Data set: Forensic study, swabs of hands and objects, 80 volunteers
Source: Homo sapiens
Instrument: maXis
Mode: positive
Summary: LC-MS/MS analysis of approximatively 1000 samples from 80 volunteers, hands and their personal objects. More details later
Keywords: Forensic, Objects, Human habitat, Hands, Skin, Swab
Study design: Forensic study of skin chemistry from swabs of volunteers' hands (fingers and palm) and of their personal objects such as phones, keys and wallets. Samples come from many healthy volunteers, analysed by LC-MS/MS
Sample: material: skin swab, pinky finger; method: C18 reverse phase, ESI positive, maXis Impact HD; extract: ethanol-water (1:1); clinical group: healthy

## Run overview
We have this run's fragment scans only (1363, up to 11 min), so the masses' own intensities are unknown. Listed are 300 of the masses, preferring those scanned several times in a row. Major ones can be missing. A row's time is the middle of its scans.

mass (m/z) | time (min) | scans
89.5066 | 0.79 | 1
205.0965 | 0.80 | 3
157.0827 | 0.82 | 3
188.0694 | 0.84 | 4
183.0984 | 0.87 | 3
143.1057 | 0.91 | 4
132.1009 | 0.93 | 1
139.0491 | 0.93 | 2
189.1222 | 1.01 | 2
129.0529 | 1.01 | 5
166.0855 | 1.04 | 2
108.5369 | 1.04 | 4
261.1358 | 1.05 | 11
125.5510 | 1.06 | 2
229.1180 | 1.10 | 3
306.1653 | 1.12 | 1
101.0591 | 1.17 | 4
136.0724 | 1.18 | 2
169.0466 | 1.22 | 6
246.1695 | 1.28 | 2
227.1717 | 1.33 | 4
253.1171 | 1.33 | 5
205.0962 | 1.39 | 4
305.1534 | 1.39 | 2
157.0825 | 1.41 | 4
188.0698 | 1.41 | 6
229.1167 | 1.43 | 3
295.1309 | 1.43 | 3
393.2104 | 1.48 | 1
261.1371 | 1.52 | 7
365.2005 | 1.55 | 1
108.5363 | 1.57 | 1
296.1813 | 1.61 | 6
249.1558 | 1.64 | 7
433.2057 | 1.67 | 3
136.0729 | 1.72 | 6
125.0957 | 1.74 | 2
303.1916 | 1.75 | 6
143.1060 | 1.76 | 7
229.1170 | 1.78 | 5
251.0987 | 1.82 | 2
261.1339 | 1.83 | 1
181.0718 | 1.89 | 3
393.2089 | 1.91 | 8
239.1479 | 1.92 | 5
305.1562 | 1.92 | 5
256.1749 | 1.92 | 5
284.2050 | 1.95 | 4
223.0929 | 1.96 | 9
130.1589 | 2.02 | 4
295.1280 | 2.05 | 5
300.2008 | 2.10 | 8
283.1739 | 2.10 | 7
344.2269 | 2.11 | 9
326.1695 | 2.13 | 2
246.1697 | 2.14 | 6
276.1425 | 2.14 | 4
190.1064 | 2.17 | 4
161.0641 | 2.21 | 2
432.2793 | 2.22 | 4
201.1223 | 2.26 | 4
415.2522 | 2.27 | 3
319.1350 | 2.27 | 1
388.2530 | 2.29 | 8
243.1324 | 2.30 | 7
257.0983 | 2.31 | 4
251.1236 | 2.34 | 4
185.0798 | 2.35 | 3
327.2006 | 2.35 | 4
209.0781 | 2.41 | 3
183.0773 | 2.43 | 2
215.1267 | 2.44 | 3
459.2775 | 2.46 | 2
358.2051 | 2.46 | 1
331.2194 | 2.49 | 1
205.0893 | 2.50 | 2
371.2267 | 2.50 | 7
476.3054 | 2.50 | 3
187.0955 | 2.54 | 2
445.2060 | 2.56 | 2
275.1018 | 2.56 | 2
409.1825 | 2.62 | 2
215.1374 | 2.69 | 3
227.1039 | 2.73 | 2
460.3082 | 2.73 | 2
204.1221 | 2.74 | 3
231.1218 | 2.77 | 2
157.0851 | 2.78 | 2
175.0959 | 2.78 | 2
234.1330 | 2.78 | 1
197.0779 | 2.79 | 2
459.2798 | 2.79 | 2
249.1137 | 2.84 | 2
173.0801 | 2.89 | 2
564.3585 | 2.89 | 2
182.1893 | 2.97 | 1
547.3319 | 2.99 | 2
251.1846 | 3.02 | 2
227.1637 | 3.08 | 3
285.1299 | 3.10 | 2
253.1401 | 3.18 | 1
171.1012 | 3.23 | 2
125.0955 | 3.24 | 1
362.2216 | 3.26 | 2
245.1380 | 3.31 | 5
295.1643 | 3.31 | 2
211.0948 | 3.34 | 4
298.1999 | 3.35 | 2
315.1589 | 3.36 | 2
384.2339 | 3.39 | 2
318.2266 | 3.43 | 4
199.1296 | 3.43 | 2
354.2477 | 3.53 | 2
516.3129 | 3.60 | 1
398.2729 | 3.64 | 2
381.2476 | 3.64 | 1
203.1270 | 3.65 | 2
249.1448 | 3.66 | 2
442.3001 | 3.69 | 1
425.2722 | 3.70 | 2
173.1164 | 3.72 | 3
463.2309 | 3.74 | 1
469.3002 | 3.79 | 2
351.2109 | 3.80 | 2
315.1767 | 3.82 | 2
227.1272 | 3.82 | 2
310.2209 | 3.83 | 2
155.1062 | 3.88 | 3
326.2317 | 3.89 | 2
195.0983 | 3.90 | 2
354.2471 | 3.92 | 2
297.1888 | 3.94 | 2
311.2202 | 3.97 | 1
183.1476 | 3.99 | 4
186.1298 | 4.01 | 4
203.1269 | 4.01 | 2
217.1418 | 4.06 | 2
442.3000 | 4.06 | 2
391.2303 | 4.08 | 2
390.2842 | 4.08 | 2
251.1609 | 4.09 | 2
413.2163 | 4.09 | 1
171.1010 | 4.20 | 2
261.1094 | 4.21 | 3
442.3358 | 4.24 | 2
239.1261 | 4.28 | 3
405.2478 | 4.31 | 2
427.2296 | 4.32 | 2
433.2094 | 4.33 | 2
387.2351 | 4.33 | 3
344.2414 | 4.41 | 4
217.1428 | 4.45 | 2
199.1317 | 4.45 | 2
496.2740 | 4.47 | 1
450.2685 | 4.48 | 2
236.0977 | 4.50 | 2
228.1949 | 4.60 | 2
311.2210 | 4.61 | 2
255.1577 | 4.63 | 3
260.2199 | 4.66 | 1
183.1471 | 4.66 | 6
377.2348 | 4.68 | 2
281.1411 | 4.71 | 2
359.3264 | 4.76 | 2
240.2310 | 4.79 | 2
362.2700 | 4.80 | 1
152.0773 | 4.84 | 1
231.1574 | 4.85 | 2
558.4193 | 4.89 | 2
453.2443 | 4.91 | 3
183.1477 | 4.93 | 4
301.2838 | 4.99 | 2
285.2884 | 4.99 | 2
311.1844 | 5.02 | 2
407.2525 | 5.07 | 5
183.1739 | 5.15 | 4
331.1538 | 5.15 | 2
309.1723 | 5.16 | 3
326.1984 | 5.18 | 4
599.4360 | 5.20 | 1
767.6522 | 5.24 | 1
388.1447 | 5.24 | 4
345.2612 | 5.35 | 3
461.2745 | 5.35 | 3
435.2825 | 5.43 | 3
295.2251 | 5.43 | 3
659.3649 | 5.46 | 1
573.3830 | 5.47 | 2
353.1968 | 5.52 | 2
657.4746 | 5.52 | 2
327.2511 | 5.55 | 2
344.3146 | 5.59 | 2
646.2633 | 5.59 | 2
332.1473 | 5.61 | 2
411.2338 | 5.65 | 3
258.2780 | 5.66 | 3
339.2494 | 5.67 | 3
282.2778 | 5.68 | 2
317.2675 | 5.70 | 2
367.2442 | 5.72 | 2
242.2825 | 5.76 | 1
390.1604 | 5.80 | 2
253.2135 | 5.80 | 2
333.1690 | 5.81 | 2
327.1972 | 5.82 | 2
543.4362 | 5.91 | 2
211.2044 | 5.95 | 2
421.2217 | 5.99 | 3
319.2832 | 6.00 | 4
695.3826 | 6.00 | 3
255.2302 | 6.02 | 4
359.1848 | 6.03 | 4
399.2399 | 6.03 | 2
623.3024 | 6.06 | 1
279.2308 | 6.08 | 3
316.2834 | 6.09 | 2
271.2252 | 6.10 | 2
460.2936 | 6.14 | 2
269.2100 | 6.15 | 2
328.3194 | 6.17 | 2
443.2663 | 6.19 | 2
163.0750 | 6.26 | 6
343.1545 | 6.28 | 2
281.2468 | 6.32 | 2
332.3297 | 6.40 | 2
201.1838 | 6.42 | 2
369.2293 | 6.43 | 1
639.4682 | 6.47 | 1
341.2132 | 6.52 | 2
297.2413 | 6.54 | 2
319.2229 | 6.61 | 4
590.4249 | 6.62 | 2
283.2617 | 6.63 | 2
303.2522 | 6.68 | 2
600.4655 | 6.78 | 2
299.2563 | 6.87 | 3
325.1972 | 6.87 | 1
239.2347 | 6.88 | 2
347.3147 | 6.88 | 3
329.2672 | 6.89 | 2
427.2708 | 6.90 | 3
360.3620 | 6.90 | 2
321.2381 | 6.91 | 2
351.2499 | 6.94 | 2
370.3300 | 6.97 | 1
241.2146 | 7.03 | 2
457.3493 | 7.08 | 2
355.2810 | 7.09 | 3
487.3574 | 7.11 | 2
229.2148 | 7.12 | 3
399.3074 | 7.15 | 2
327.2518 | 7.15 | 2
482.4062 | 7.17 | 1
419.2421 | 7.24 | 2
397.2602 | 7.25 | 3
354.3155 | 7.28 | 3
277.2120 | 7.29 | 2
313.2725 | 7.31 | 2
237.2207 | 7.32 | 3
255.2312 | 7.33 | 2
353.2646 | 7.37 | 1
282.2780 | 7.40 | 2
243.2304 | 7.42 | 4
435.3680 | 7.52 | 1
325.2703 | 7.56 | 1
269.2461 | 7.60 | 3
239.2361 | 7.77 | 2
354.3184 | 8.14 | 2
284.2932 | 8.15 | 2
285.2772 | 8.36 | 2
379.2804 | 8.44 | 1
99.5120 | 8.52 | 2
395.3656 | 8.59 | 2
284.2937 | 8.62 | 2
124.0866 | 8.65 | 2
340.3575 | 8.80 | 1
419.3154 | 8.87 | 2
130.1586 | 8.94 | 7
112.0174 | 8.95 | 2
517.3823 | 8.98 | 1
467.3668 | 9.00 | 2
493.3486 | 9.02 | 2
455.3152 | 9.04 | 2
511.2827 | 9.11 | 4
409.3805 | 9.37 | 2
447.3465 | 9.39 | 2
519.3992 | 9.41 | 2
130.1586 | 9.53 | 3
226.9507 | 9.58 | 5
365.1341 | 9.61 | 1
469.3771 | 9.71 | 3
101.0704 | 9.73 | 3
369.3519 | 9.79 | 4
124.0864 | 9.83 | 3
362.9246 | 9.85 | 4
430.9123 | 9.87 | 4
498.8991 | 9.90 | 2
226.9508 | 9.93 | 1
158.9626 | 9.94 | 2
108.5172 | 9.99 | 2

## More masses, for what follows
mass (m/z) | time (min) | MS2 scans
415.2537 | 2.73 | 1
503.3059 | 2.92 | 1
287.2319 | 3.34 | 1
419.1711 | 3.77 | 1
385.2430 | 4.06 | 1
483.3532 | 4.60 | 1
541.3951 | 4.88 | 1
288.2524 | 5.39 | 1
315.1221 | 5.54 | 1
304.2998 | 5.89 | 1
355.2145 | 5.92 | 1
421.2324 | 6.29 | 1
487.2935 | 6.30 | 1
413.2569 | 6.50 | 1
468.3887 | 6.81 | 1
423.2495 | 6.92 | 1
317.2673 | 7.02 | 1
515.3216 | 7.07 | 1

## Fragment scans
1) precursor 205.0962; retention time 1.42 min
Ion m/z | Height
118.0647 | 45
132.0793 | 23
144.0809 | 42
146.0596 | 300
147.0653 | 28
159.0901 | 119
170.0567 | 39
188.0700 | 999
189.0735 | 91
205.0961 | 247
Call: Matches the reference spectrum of Tryptophan. Formula C11H12N2O2, ion [M+H]+, structure NC(Cc1c[nH]c2ccccc12)C(=O)O. Alternative with the same formula: O=C(O)CNCc1c[nH]c2ccccc12. (Organoheterocyclic compounds > Indoles and derivatives).
Peaks:
118.0647 C8H8N+ loss of C3H5NO2
132.0793 C9H10N+ loss of C2H3NO2
144.0809 C10H10N+ loss of CH3NO2
146.0596 C9H8NO+ loss of C2H5NO
159.0901 C10H11N2+ loss of CH2O2
188.0700 C11H10NO2+ loss of NH3
205.0961 precursor

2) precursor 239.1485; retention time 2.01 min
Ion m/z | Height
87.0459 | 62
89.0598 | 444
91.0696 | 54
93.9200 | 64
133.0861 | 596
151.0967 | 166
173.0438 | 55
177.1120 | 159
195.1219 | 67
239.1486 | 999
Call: [M+H]+ of C10H22O6, probably pentaethylene glycol, OCCOCCOCCOCCOCCO. Confidence 0.83. Class: Organooxygen compounds. This scan alone may not settle the call.
Peaks:
89.0598 C4H9O2+ from *CCOCCO
133.0861 C6H13O3+ from *CCOCCOCCO
151.0967 C6H15O4+ from *OCCOCCOCCO
177.1120 C8H17O4+ from *CCOCCOCCOCCO
195.1219 C8H19O5+ loss of C2H4O
239.1486 precursor
Possible structures for C10H22O6 [M+H]+ (probability):
0.83 pentaethylene glycol, OCCOCCOCCOCCOCCO
0.17 something else

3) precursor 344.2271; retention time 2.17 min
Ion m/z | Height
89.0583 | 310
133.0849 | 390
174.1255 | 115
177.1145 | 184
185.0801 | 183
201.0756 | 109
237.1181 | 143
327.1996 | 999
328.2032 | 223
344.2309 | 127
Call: [M+NH4]+ of C14H30O8, probably heptaethylene glycol, OCCOCCOCCOCCOCCOCCOCCO. Confidence 0.88. Class: Organooxygen compounds. This scan alone may not settle the call.
Peaks:
133.0849 C6H13O3+ from *CCOCCOCCO
177.1145 C11H15NO+•
185.0801 C9H13O4+
327.1996 C14H31O8+ loss of NH3
344.2309 precursor
Possible structures for C14H30O8 [M+NH4]+ (probability):
0.88 heptaethylene glycol, OCCOCCOCCOCCOCCOCCOCCO
0.12 something else

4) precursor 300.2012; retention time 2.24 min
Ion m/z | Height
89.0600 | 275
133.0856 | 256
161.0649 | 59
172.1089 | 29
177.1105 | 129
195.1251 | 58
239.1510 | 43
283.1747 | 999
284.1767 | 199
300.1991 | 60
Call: Best structure, with high confidence: Hexaethylene glycol, OCCOCCOCCOCCOCCOCCO (C12H26O7, [M+NH4]+). Confidence 0.91. Class: Organooxygen compounds.
Peaks:
89.0600 C4H9O2+ from *CCOCCO
133.0856 C6H13O3+ from *CCOCCOCCO
283.1747 C12H27O7+ loss of NH3
300.1991 precursor
Possible structures for C12H26O7 [M+NH4]+ (probability):
0.91 Hexaethylene glycol, OCCOCCOCCOCCOCCOCCO
0.09 something else

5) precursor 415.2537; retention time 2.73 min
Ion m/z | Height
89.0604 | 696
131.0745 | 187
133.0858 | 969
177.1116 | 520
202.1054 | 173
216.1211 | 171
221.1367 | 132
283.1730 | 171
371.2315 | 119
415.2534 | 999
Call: [M+H]+ of C18H38O10, probably Nonaethylene glycol, OCCOCCOCCOCCOCCOCCOCCOCCOCCO. This scan alone may not settle the call. Confidence 0.74.
Peaks:
89.0604 C4H9O2+ from *CCOCCO
133.0858 C6H13O3+ from *CCOCCOCCO
177.1116 C8H17O4+ from *CCOCCOCCOCCO
221.1367 C10H21O5+ from *CCOCCOCCOCCOCCO
283.1730 C12H27O7+ from *OCCOCCOCCOCCOCCOCCO
415.2534 precursor
Possible structures for C18H38O10 [M+H]+ (probability):
0.74 Nonaethylene glycol, OCCOCCOCCOCCOCCOCCOCCOCCOCCO
0.06 OCCOCCOCCOCC(COCCO)COCCOCCOCCO
0.03 COCOCOCCCOCOCCCOCOCCCOCCOCCO
0.17 something else

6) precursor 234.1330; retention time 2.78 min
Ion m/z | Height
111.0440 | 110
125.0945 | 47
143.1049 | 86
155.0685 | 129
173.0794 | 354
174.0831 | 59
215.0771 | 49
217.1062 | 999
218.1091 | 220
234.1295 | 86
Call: [M+NH4]+ of C10H16O5; best candidate, uncertain: Lactone G (AA-DEG), O=C1CCCCC(=O)OCCOCCO1. This scan alone may not settle the call. Confidence 0.51.
Peaks:
111.0440 C6H7O2+
173.0794 C8H13O4+ loss of C2H7NO
217.1062 C10H17O5+ loss of NH3
Possible structures for C10H16O5 [M+NH4]+ (probability):
0.51 Lactone G (AA-DEG), O=C1CCCCC(=O)OCCOCCO1
0.04 6-O-ethenyl 1-O-(2-hydroxyethyl) hexanedioate, C=COC(=O)CCCCC(=O)OCCO
0.03 6-(2-ethenoxyethoxy)-6-oxohexanoic acid, C=COCCOC(=O)CCCCC(=O)O
0.42 something else

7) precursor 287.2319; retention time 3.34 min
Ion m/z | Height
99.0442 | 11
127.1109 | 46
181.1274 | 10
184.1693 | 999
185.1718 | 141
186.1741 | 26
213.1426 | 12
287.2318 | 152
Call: [M+H]+ of C15H30N2O3, probably carboxymethyl-dimethyl-[3-(octanoylamino)propyl]azanium, CCCCCCCC(=O)NCCC[N+](C)(C)CC(=O)[O-]. Confidence 0.82.
Peaks:
127.1109 C8H15O+ from *C(=O)CCCCCCC
184.1693 C11H22NO+ from *CCCNC(=O)CCCCCCC
287.2318 precursor
Possible structures for C15H30N2O3 [M+H]+ (probability):
0.82 carboxymethyl-dimethyl-[3-(octanoylamino)propyl]azanium, CCCCCCCC(=O)NCCC[N+](C)(C)CC(=O)[O-]
0.18 something else

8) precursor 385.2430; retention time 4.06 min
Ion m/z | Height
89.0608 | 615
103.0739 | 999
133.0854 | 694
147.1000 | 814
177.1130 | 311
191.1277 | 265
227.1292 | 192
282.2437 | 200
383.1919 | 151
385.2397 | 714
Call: [M+H]+ of C17H36O9; best candidate, uncertain: COCCOCCOCCOCCOCCOCCOCCOCCO.

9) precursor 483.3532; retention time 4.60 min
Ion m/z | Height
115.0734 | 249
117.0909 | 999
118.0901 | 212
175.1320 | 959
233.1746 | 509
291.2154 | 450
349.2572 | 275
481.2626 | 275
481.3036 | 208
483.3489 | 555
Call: [M+H]+ of C24H50O9; best candidate, uncertain: PPG (8), CC(O)COC(C)COC(C)COC(C)COC(C)COC(C)COC(C)COC(C)CO.

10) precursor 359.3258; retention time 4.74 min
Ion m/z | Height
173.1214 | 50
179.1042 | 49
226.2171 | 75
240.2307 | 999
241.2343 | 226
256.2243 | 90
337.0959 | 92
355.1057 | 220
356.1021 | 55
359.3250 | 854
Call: Tentatively CCCCCCCCCCCC(=O)NCCC[N+](C)(C)CC(O)CO or a related isomer (C20H43N2O3, [M]+). Confidence 0.68. Class: Fatty Acyls. This scan alone may not settle the call.
Peaks:
226.2171 C14H28NO+
240.2307 C15H30NO+
359.3250 precursor

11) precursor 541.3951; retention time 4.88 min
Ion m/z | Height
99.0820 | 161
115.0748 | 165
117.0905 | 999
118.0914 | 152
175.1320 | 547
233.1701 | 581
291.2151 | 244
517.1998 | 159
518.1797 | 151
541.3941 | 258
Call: [M+H]+ of C27H56O10, probably PPG (9), CC(O)COC(C)COC(C)COC(C)COC(C)COC(C)COC(C)COC(C)COC(C)CO.

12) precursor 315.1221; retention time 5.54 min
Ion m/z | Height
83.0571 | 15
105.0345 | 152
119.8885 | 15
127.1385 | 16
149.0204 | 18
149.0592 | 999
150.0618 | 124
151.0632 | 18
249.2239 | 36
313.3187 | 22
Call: Tentatively Diethylene glycol dibenzoate, O=C(OCCOCCOC(=O)c1ccccc1)c1ccccc1 or a related isomer (C18H18O5, [M+H]+). This scan alone may not settle the call. Confidence 0.58.
Peaks:
149.0592 C9H9O2+
Possible structures for C18H18O5 [M+H]+ (probability):
0.39 Diethylene glycol dibenzoate, O=C(OCCOCCOC(=O)c1ccccc1)c1ccccc1
0.61 something else

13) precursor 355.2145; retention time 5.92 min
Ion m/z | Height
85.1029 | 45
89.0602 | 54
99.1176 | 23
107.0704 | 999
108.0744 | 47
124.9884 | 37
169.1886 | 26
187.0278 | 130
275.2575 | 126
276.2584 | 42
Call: [M+H]+ of C16H34O6S; probably 2-(2-dodecoxyethoxy)ethyl hydrogen sulfate, CCCCCCCCCCCCOCCOCCOS(=O)(=O)O or a near isomer. Confidence 0.75. Class: Organic sulfuric acids and derivatives.
Peaks:
89.0602 C4H9O2+
107.0704 C4H11O3+
187.0278 C4H11O6S+
275.2575 C16H35O3+ loss of SO3

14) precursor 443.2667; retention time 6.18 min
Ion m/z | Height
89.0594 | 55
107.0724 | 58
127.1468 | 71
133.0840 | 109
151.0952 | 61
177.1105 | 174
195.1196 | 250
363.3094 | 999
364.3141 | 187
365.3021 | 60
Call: Tentatively CCCCCCCCCCCCOCCOCCOCCOCCOS(=O)(=O)O or a related isomer (C20H42O8S, [M+H]+). Confidence 0.51.
Peaks:
89.0594 C4H9O2+
127.1468 C9H19+
151.0952 C6H15O4+
177.1105 C8H17O4+
195.1196 C12H19S+
363.3094 C20H43O5+ loss of SO3

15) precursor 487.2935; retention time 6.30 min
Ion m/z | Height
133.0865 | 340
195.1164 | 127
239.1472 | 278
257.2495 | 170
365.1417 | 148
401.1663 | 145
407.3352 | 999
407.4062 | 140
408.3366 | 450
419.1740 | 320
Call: Tentatively C12-alkyl-5-ethoxy-sulfate, CCCCCCCCCCCCOCCOCCOCCOCCOCCOS(=O)(=O)O or a related isomer (C22H46O9S, [M+H]+). Confidence 0.68. Class: Organic sulfuric acids and derivatives. This scan alone may not settle the call.
Peaks:
133.0865 C6H13O3+
195.1164 C15H15+
407.3352 C22H47O6+ loss of SO3

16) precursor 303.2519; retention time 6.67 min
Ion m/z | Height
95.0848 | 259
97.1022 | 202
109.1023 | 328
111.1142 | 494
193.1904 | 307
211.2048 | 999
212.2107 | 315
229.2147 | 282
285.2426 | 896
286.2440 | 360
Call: A weak lead: MG 14:0, C17H34O4, [M+H]+.

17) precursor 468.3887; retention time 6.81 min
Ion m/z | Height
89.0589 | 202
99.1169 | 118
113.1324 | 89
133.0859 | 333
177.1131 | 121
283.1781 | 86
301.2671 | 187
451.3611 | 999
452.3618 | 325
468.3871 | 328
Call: Tentatively Hexaethylene glycol monododecyl ether, CCCCCCCCCCCCOCCOCCOCCOCCOCCOCCO or a related isomer (C24H50O7, [M+NH4]+). Confidence 0.64.
Peaks:
99.1169 C7H15+
113.1324 C8H17+
451.3611 C24H51O7+ loss of NH3
468.3871 precursor

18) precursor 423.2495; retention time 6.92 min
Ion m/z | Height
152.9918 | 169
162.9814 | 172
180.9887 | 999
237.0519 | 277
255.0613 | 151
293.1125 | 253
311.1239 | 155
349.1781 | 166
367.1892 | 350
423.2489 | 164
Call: [M+H]+ of C20H39O7P, probably dibutyl 2-dibutoxyphosphorylbutanedioate, CCCCOC(=O)CC(C(=O)OCCCC)P(=O)(OCCCC)OCCCC. Confidence 0.73.
Peaks:
180.9887 C4H6O6P+
237.0519 C8H14O6P+
255.0613 C8H16O7P+
293.1125 C12H22O6P+
311.1239 C12H24O7P+
349.1781 C16H30O6P+ loss of C4H10O
367.1892 C16H32O7P+ loss of C4H8
423.2489 precursor
Possible structures for C20H39O7P [M+H]+ (probability):
0.73 dibutyl 2-dibutoxyphosphorylbutanedioate, CCCCOC(=O)CC(C(=O)OCCCC)P(=O)(OCCCC)OCCCC
0.27 something else

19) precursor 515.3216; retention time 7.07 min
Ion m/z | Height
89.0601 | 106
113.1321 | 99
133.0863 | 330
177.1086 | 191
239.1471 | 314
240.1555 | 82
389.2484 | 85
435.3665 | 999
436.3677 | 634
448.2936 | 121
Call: Tentatively CCCCCCCCCCCCCCOCCOCCOCCOCCOCCOS(=O)(=O)O or a related isomer (C24H50O9S, [M+H]+). This scan alone may not settle the call. Confidence 0.54.
Peaks:
89.0601 C4H9O2+
113.1321 C8H17+
133.0863 C6H13O3+
435.3665 C24H51O6+ loss of SO3

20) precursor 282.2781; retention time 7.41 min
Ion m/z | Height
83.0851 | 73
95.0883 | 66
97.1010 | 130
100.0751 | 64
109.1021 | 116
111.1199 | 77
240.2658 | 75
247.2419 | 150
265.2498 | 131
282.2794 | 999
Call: A weak lead: FA 18:1 amide, C18H35NO, [M+H]+.

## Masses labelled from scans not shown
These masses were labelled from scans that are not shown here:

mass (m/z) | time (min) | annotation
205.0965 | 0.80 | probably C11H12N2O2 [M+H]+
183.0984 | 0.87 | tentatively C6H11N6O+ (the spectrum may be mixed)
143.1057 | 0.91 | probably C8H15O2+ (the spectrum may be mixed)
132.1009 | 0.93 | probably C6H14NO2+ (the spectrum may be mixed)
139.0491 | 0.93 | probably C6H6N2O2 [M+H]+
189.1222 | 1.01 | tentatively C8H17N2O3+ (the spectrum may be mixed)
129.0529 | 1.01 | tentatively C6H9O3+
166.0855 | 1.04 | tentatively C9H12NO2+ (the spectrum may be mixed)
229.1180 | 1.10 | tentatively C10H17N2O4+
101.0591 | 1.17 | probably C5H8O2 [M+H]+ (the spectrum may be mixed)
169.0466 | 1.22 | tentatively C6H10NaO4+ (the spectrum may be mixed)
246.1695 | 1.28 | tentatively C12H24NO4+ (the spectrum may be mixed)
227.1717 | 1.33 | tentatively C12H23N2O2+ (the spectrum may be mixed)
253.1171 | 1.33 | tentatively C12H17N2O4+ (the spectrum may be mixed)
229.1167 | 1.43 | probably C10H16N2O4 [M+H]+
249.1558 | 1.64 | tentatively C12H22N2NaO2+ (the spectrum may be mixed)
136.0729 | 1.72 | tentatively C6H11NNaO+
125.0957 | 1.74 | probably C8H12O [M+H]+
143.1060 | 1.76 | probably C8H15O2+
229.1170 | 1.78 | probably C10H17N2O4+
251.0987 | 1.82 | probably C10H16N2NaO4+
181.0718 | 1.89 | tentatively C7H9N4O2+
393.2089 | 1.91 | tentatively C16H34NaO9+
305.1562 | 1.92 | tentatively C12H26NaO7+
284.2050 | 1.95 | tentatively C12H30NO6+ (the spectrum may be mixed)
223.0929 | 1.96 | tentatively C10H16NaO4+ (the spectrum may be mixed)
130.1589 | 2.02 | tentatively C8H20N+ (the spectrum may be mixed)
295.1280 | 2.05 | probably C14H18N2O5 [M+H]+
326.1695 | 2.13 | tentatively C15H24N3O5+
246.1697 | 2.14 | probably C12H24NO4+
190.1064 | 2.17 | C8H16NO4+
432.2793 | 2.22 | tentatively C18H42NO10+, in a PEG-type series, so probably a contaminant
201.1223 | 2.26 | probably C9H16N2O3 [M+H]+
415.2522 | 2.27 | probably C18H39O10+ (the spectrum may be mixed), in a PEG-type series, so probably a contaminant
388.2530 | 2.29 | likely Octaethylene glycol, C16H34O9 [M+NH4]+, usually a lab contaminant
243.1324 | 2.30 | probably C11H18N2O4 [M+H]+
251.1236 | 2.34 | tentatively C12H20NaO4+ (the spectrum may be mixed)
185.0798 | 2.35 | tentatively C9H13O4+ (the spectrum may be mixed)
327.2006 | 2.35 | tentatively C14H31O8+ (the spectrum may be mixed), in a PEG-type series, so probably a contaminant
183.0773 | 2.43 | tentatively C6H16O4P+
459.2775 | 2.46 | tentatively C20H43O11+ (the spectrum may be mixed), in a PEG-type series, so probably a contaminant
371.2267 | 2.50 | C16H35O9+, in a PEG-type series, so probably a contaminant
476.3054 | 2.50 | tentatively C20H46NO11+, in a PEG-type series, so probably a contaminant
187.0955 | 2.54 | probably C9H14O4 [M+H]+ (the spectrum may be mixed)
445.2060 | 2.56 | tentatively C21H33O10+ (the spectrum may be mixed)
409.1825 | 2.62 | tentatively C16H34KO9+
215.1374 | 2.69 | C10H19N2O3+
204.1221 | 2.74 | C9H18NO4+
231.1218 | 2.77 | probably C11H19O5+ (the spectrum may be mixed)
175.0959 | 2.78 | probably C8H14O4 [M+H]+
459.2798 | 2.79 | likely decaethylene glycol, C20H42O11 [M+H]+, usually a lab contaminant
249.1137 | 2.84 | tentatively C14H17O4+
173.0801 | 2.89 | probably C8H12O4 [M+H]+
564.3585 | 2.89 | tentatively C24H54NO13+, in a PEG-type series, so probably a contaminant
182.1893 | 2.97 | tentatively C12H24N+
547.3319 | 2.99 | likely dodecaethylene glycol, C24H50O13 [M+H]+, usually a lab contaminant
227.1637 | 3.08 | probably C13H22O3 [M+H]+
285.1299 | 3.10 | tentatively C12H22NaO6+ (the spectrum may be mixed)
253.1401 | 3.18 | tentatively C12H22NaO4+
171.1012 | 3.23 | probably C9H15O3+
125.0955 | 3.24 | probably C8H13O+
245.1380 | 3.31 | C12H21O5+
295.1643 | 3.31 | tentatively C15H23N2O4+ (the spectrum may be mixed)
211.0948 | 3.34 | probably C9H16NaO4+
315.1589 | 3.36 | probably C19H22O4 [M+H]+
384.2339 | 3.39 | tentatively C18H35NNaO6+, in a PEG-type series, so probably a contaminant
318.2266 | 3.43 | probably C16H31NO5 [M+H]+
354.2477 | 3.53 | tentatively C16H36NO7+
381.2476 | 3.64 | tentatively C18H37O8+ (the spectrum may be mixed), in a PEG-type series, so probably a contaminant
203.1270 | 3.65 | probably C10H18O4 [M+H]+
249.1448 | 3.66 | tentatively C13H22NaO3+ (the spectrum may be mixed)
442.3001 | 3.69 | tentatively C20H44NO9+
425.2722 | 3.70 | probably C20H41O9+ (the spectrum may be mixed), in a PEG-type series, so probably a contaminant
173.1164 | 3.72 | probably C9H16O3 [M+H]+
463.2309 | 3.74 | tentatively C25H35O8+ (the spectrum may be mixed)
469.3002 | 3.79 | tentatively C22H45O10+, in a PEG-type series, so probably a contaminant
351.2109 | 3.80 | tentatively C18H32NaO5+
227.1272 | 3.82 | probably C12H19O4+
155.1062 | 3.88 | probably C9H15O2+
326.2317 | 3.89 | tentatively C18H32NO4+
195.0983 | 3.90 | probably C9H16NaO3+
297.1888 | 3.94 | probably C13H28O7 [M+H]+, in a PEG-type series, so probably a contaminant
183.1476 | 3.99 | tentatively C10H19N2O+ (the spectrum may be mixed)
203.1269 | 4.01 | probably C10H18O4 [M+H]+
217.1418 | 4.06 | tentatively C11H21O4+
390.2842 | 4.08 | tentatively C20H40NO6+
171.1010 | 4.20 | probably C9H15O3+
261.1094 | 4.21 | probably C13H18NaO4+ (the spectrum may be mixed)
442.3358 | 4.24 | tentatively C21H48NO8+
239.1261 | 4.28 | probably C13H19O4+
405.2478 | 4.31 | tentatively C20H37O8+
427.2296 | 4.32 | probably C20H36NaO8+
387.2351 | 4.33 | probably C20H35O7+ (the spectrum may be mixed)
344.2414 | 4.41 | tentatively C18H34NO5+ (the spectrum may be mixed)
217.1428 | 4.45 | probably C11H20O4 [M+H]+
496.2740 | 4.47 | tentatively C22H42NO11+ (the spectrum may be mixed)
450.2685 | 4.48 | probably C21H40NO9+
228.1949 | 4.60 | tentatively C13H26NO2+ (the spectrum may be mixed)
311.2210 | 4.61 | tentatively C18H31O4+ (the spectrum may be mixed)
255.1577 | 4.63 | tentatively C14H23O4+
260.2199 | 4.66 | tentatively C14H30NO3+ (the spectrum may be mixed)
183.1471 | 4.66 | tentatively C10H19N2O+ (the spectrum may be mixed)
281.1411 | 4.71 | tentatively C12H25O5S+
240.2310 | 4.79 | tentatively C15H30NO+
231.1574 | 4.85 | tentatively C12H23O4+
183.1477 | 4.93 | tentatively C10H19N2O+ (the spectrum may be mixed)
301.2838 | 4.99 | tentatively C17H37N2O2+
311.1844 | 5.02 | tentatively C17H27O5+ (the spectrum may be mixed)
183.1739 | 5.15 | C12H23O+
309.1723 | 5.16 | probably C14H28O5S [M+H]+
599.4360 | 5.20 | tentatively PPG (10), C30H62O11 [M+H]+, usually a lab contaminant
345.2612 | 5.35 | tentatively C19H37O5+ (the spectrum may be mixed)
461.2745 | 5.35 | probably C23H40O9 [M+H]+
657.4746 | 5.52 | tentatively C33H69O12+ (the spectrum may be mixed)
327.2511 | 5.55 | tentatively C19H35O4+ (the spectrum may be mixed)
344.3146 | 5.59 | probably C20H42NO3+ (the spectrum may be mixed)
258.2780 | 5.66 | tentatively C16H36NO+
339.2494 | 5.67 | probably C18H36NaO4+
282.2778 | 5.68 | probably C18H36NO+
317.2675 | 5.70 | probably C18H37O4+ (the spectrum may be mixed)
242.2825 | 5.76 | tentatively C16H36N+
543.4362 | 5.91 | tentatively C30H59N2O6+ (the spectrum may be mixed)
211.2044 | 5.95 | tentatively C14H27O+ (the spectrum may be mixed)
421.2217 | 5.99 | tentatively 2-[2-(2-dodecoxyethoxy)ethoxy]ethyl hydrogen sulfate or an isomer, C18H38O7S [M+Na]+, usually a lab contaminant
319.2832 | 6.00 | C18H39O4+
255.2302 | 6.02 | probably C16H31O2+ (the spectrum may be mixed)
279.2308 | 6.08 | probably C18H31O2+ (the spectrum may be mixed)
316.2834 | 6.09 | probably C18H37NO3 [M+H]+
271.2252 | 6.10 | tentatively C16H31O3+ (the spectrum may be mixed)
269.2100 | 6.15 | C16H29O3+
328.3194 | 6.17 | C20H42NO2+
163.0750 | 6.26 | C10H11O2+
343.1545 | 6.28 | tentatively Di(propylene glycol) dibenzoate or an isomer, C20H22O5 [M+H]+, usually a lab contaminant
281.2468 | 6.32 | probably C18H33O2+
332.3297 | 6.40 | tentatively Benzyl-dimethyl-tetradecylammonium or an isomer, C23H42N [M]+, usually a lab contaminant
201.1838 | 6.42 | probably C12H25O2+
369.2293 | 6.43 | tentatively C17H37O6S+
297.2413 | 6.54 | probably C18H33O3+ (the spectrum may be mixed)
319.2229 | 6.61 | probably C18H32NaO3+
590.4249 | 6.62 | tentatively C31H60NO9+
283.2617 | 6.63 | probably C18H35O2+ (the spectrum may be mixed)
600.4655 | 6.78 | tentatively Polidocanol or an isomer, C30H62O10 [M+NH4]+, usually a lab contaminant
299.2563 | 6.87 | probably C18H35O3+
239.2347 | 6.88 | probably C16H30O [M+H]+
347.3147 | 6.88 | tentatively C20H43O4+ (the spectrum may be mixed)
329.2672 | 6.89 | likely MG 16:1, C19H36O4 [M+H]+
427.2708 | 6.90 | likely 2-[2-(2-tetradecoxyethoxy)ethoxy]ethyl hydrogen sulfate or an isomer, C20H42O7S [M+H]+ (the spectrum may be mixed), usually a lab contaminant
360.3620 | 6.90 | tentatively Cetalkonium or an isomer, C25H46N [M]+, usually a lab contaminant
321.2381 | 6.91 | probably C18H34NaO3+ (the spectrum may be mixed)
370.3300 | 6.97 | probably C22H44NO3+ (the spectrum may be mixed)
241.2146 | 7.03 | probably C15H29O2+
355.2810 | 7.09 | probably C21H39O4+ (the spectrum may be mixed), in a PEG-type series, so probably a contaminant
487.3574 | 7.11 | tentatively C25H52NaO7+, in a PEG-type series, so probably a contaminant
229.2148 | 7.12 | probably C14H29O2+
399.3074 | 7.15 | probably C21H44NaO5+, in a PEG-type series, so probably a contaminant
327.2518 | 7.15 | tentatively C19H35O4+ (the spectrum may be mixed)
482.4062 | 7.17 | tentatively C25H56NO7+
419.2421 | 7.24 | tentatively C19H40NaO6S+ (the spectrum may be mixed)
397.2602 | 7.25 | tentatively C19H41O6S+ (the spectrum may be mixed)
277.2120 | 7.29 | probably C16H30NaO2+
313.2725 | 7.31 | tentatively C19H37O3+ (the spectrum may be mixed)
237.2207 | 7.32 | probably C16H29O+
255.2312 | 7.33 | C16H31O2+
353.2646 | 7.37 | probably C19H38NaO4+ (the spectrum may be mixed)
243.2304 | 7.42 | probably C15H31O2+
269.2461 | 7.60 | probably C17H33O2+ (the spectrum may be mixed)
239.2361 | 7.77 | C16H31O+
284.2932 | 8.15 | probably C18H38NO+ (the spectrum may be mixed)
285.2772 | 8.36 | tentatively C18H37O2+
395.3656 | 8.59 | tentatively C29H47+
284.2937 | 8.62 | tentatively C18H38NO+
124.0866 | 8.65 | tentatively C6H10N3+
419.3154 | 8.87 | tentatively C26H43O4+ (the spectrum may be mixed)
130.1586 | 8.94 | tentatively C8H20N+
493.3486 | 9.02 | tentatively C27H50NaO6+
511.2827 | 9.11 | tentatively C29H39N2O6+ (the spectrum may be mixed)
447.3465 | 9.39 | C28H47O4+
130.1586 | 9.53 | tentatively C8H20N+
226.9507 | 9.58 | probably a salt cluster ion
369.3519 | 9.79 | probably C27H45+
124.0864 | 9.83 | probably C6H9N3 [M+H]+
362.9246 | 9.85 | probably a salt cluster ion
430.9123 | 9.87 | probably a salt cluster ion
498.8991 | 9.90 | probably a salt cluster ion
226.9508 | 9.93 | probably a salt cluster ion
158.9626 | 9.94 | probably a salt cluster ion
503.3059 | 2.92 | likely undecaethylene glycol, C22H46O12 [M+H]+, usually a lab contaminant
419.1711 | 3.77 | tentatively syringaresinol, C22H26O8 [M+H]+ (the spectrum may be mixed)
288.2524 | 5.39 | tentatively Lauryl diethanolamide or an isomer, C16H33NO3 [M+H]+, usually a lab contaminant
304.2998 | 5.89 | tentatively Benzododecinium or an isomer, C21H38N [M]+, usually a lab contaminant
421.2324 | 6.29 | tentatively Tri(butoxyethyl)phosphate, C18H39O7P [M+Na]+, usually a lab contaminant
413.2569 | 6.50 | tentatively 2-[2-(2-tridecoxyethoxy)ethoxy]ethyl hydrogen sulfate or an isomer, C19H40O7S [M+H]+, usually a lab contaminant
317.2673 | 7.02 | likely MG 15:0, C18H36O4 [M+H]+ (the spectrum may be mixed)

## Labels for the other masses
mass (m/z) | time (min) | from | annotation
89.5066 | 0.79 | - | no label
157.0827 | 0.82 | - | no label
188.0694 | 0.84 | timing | probably [M+H-NH3]+ of the molecule that gives 205.0965 (C11H12N2O2)
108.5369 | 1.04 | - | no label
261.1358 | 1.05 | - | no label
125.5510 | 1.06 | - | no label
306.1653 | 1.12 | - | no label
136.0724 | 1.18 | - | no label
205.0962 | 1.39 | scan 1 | putatively Tryptophan or an isomer, C11H12N2O2 [M+H]+
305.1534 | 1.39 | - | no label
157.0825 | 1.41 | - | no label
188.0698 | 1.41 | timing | probably [M+H-NH3]+ of the molecule that gives 205.0962 (putatively Tryptophan or an isomer)
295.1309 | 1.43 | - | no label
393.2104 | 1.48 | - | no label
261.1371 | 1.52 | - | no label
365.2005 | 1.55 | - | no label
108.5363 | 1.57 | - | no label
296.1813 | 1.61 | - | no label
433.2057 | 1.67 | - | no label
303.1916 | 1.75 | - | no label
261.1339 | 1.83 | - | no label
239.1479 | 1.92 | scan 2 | likely pentaethylene glycol, C10H22O6 [M+H]+, usually a lab contaminant
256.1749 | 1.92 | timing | probably [M+NH4]+ of the molecule that gives 239.1479 (likely pentaethylene glycol), usually a lab contaminant
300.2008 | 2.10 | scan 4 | Hexaethylene glycol, C12H26O7 [M+NH4]+, usually a lab contaminant
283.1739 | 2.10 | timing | probably [M+H]+ of the molecule that gives 300.2008 (Hexaethylene glycol), usually a lab contaminant
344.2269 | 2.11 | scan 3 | likely heptaethylene glycol, C14H30O8 [M+NH4]+, usually a lab contaminant
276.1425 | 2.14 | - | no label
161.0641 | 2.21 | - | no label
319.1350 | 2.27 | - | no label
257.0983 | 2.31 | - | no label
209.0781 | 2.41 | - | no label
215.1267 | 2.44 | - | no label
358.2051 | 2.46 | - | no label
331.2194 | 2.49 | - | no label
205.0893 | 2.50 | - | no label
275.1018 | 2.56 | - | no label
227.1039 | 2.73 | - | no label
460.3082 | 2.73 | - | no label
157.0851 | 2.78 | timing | probably [M+H-H2O]+ of the molecule that gives 175.0959 (C8H14O4)
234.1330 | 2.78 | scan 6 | tentatively Lactone G (AA-DEG), C10H16O5 [M+NH4]+, usually a lab contaminant
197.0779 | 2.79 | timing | probably [M+Na]+ of the molecule that gives 175.0959 (C8H14O4)
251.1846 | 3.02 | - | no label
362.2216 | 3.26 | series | probably an ethoxylated polymer, in a series with steps of C2H4O
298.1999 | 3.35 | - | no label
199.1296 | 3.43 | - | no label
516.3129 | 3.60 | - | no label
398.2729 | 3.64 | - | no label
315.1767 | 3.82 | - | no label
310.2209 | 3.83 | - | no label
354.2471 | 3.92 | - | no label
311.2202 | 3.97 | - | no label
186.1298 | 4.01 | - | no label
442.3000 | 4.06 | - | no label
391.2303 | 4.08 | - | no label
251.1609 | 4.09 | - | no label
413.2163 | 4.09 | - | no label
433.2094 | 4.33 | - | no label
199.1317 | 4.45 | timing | probably [M+H-H2O]+ of the molecule that gives 217.1428 (C11H20O4)
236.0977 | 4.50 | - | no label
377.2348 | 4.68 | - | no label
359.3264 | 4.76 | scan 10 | tentatively CCCCCCCCCCCC(=O)NCCC[N+](C)(C)CC(O)CO or an isomer, C20H43N2O3 [M]+, usually a lab contaminant
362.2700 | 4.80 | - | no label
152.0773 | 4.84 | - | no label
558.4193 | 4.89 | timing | probably [M+NH4]+ of the molecule that gives 541.3951 (likely PPG (9)), usually a lab contaminant
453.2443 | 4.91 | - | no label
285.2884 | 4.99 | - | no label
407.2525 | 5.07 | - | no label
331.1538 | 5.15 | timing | probably [M+Na]+ of the molecule that gives 309.1723 (C14H28O5S)
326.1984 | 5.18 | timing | probably [M+NH4]+ of the molecule that gives 309.1723 (C14H28O5S)
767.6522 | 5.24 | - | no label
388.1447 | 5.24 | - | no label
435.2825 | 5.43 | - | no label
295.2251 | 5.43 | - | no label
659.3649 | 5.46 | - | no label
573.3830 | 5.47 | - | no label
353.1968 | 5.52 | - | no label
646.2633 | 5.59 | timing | probably [2M+NH4]+ of the molecule that gives 315.1221 (tentatively Diethylene glycol dibenzoate or an isomer), usually a lab contaminant
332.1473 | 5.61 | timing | probably [M+NH4]+ of the molecule that gives 315.1221 (tentatively Diethylene glycol dibenzoate or an isomer), usually a lab contaminant
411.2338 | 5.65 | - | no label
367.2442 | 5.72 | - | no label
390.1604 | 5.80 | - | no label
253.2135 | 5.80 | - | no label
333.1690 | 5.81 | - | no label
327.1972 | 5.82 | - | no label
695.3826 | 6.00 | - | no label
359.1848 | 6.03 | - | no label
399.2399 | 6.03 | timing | probably [M+H]+ of the molecule that gives 421.2217 (C18H38O7S), usually a lab contaminant
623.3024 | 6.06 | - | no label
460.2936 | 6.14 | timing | probably [M+NH4]+ of the molecule that gives 443.2663 (tentatively CCCCCCCCCCCCOCCOCCOCCOCCOS(=O)(=O)O or an isomer), usually a lab contaminant
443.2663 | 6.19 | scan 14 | tentatively CCCCCCCCCCCCOCCOCCOCCOCCOS(=O)(=O)O or an isomer, C20H42O8S [M+H]+, usually a lab contaminant
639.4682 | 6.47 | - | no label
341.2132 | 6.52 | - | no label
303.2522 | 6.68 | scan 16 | tentatively MG 14:0, C17H34O4 [M+H]+
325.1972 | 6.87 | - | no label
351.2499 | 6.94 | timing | probably [M+Na]+ of the molecule that gives 329.2672 (likely MG 16:1)
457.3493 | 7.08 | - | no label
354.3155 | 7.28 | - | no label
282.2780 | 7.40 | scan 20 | tentatively FA 18:1 amide, C18H35NO [M+H]+, usually a lab contaminant
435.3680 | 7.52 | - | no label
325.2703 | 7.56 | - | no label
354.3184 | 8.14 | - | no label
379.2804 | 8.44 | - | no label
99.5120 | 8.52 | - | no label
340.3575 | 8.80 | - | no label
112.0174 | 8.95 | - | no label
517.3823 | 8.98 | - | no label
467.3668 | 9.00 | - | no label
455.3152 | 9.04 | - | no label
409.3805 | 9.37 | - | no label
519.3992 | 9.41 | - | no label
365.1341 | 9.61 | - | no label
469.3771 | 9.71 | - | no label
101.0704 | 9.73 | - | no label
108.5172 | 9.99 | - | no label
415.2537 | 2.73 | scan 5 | likely Nonaethylene glycol, C18H38O10 [M+H]+, usually a lab contaminant
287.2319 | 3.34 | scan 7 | likely carboxymethyl-dimethyl-[3-(octanoylamino)propyl]azanium, C15H30N2O3 [M+H]+, usually a lab contaminant
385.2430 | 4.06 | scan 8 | tentatively COCCOCCOCCOCCOCCOCCOCCOCCO, C17H36O9 [M+H]+, usually a lab contaminant
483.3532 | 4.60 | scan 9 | tentatively PPG (8), C24H50O9 [M+H]+, usually a lab contaminant
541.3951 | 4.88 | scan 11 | likely PPG (9), C27H56O10 [M+H]+, usually a lab contaminant
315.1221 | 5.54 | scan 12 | tentatively Diethylene glycol dibenzoate or an isomer, C18H18O5 [M+H]+, usually a lab contaminant
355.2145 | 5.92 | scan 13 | likely 2-(2-dodecoxyethoxy)ethyl hydrogen sulfate or an isomer, C16H34O6S [M+H]+, usually a lab contaminant
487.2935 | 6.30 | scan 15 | tentatively C12-alkyl-5-ethoxy-sulfate or an isomer, C22H46O9S [M+H]+, usually a lab contaminant
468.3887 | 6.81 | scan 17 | tentatively Hexaethylene glycol monododecyl ether or an isomer, C24H50O7 [M+NH4]+, usually a lab contaminant
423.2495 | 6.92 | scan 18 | likely dibutyl 2-dibutoxyphosphorylbutanedioate, C20H39O7P [M+H]+, usually a lab contaminant
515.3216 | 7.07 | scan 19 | tentatively CCCCCCCCCCCCCCOCCOCCOCCOCCOCCOS(=O)(=O)O or an isomer, C24H50O9S [M+H]+, usually a lab contaminant

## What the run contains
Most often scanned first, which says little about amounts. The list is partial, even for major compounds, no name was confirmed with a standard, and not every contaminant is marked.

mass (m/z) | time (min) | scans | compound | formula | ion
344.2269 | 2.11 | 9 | likely heptaethylene glycol, usually a lab contaminant | C14H30O8 | [M+NH4]+
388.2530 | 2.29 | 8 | likely Octaethylene glycol, usually a lab contaminant | C16H34O9 | [M+NH4]+
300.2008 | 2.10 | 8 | Hexaethylene glycol, usually a lab contaminant | C12H26O7 | [M+NH4]+
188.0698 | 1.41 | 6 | putatively Tryptophan or an isomer | C11H12N2O2 | probably [M+H-NH3]+
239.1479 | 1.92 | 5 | likely pentaethylene glycol, usually a lab contaminant | C10H22O6 | [M+H]+
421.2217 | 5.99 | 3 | tentatively 2-[2-(2-dodecoxyethoxy)ethoxy]ethyl hydrogen sulfate or an isomer, usually a lab contaminant | C18H38O7S | [M+Na]+
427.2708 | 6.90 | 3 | likely 2-[2-(2-tetradecoxyethoxy)ethoxy]ethyl hydrogen sulfate or an isomer (the spectrum may be mixed), usually a lab contaminant | C20H42O7S | [M+H]+
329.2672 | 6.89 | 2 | likely MG 16:1 | C19H36O4 | [M+H]+
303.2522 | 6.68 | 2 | tentatively MG 14:0 | C17H34O4 | [M+H]+
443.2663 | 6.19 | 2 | tentatively CCCCCCCCCCCCOCCOCCOCCOCCOS(=O)(=O)O or an isomer, usually a lab contaminant | C20H42O8S | [M+H]+
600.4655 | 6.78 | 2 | tentatively Polidocanol or an isomer, usually a lab contaminant | C30H62O10 | [M+NH4]+
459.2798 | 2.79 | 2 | likely decaethylene glycol, usually a lab contaminant | C20H42O11 | [M+H]+
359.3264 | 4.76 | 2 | tentatively CCCCCCCCCCCC(=O)NCCC[N+](C)(C)CC(O)CO or an isomer, usually a lab contaminant | C20H43N2O3 | [M]+
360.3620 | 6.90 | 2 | tentatively Cetalkonium or an isomer, usually a lab contaminant | C25H46N | [M]+
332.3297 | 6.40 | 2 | tentatively Benzyl-dimethyl-tetradecylammonium or an isomer, usually a lab contaminant | C23H42N | [M]+
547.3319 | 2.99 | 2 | likely dodecaethylene glycol, usually a lab contaminant | C24H50O13 | [M+H]+
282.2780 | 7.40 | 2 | tentatively FA 18:1 amide, usually a lab contaminant | C18H35NO | [M+H]+
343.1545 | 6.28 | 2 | tentatively Di(propylene glycol) dibenzoate or an isomer, usually a lab contaminant | C20H22O5 | [M+H]+
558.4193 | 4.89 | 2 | likely PPG (9), usually a lab contaminant | C27H56O10 | probably [M+NH4]+
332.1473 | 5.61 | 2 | tentatively Diethylene glycol dibenzoate or an isomer, usually a lab contaminant | C18H18O5 | probably [M+NH4]+
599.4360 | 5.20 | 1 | tentatively PPG (10), usually a lab contaminant | C30H62O11 | [M+H]+
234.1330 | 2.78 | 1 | tentatively Lactone G (AA-DEG), usually a lab contaminant | C10H16O5 | [M+NH4]+
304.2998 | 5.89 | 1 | tentatively Benzododecinium or an isomer, usually a lab contaminant | C21H38N | [M]+
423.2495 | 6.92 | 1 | likely dibutyl 2-dibutoxyphosphorylbutanedioate, usually a lab contaminant | C20H39O7P | [M+H]+
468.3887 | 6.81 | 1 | tentatively Hexaethylene glycol monododecyl ether or an isomer, usually a lab contaminant | C24H50O7 | [M+NH4]+
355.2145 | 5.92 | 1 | likely 2-(2-dodecoxyethoxy)ethyl hydrogen sulfate or an isomer, usually a lab contaminant | C16H34O6S | [M+H]+
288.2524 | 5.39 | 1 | tentatively Lauryl diethanolamide or an isomer, usually a lab contaminant | C16H33NO3 | [M+H]+
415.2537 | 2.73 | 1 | likely Nonaethylene glycol, usually a lab contaminant | C18H38O10 | [M+H]+
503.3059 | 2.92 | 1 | likely undecaethylene glycol, usually a lab contaminant | C22H46O12 | [M+H]+
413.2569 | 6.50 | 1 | tentatively 2-[2-(2-tridecoxyethoxy)ethoxy]ethyl hydrogen sulfate or an isomer, usually a lab contaminant | C19H40O7S | [M+H]+
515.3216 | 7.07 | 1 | tentatively CCCCCCCCCCCCCCOCCOCCOCCOCCOCCOS(=O)(=O)O or an isomer, usually a lab contaminant | C24H50O9S | [M+H]+
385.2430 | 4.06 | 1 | tentatively COCCOCCOCCOCCOCCOCCOCCOCCO, usually a lab contaminant | C17H36O9 | [M+H]+
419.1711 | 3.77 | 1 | tentatively syringaresinol (the spectrum may be mixed) | C22H26O8 | [M+H]+
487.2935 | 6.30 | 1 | tentatively C12-alkyl-5-ethoxy-sulfate or an isomer, usually a lab contaminant | C22H46O9S | [M+H]+
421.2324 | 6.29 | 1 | tentatively Tri(butoxyethyl)phosphate, usually a lab contaminant | C18H39O7P | [M+Na]+
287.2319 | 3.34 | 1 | likely carboxymethyl-dimethyl-[3-(octanoylamino)propyl]azanium, usually a lab contaminant | C15H30N2O3 | [M+H]+
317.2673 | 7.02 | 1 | likely MG 15:0 (the spectrum may be mixed) | C18H36O4 | [M+H]+
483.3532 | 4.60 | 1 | tentatively PPG (8), usually a lab contaminant | C24H50O9 | [M+H]+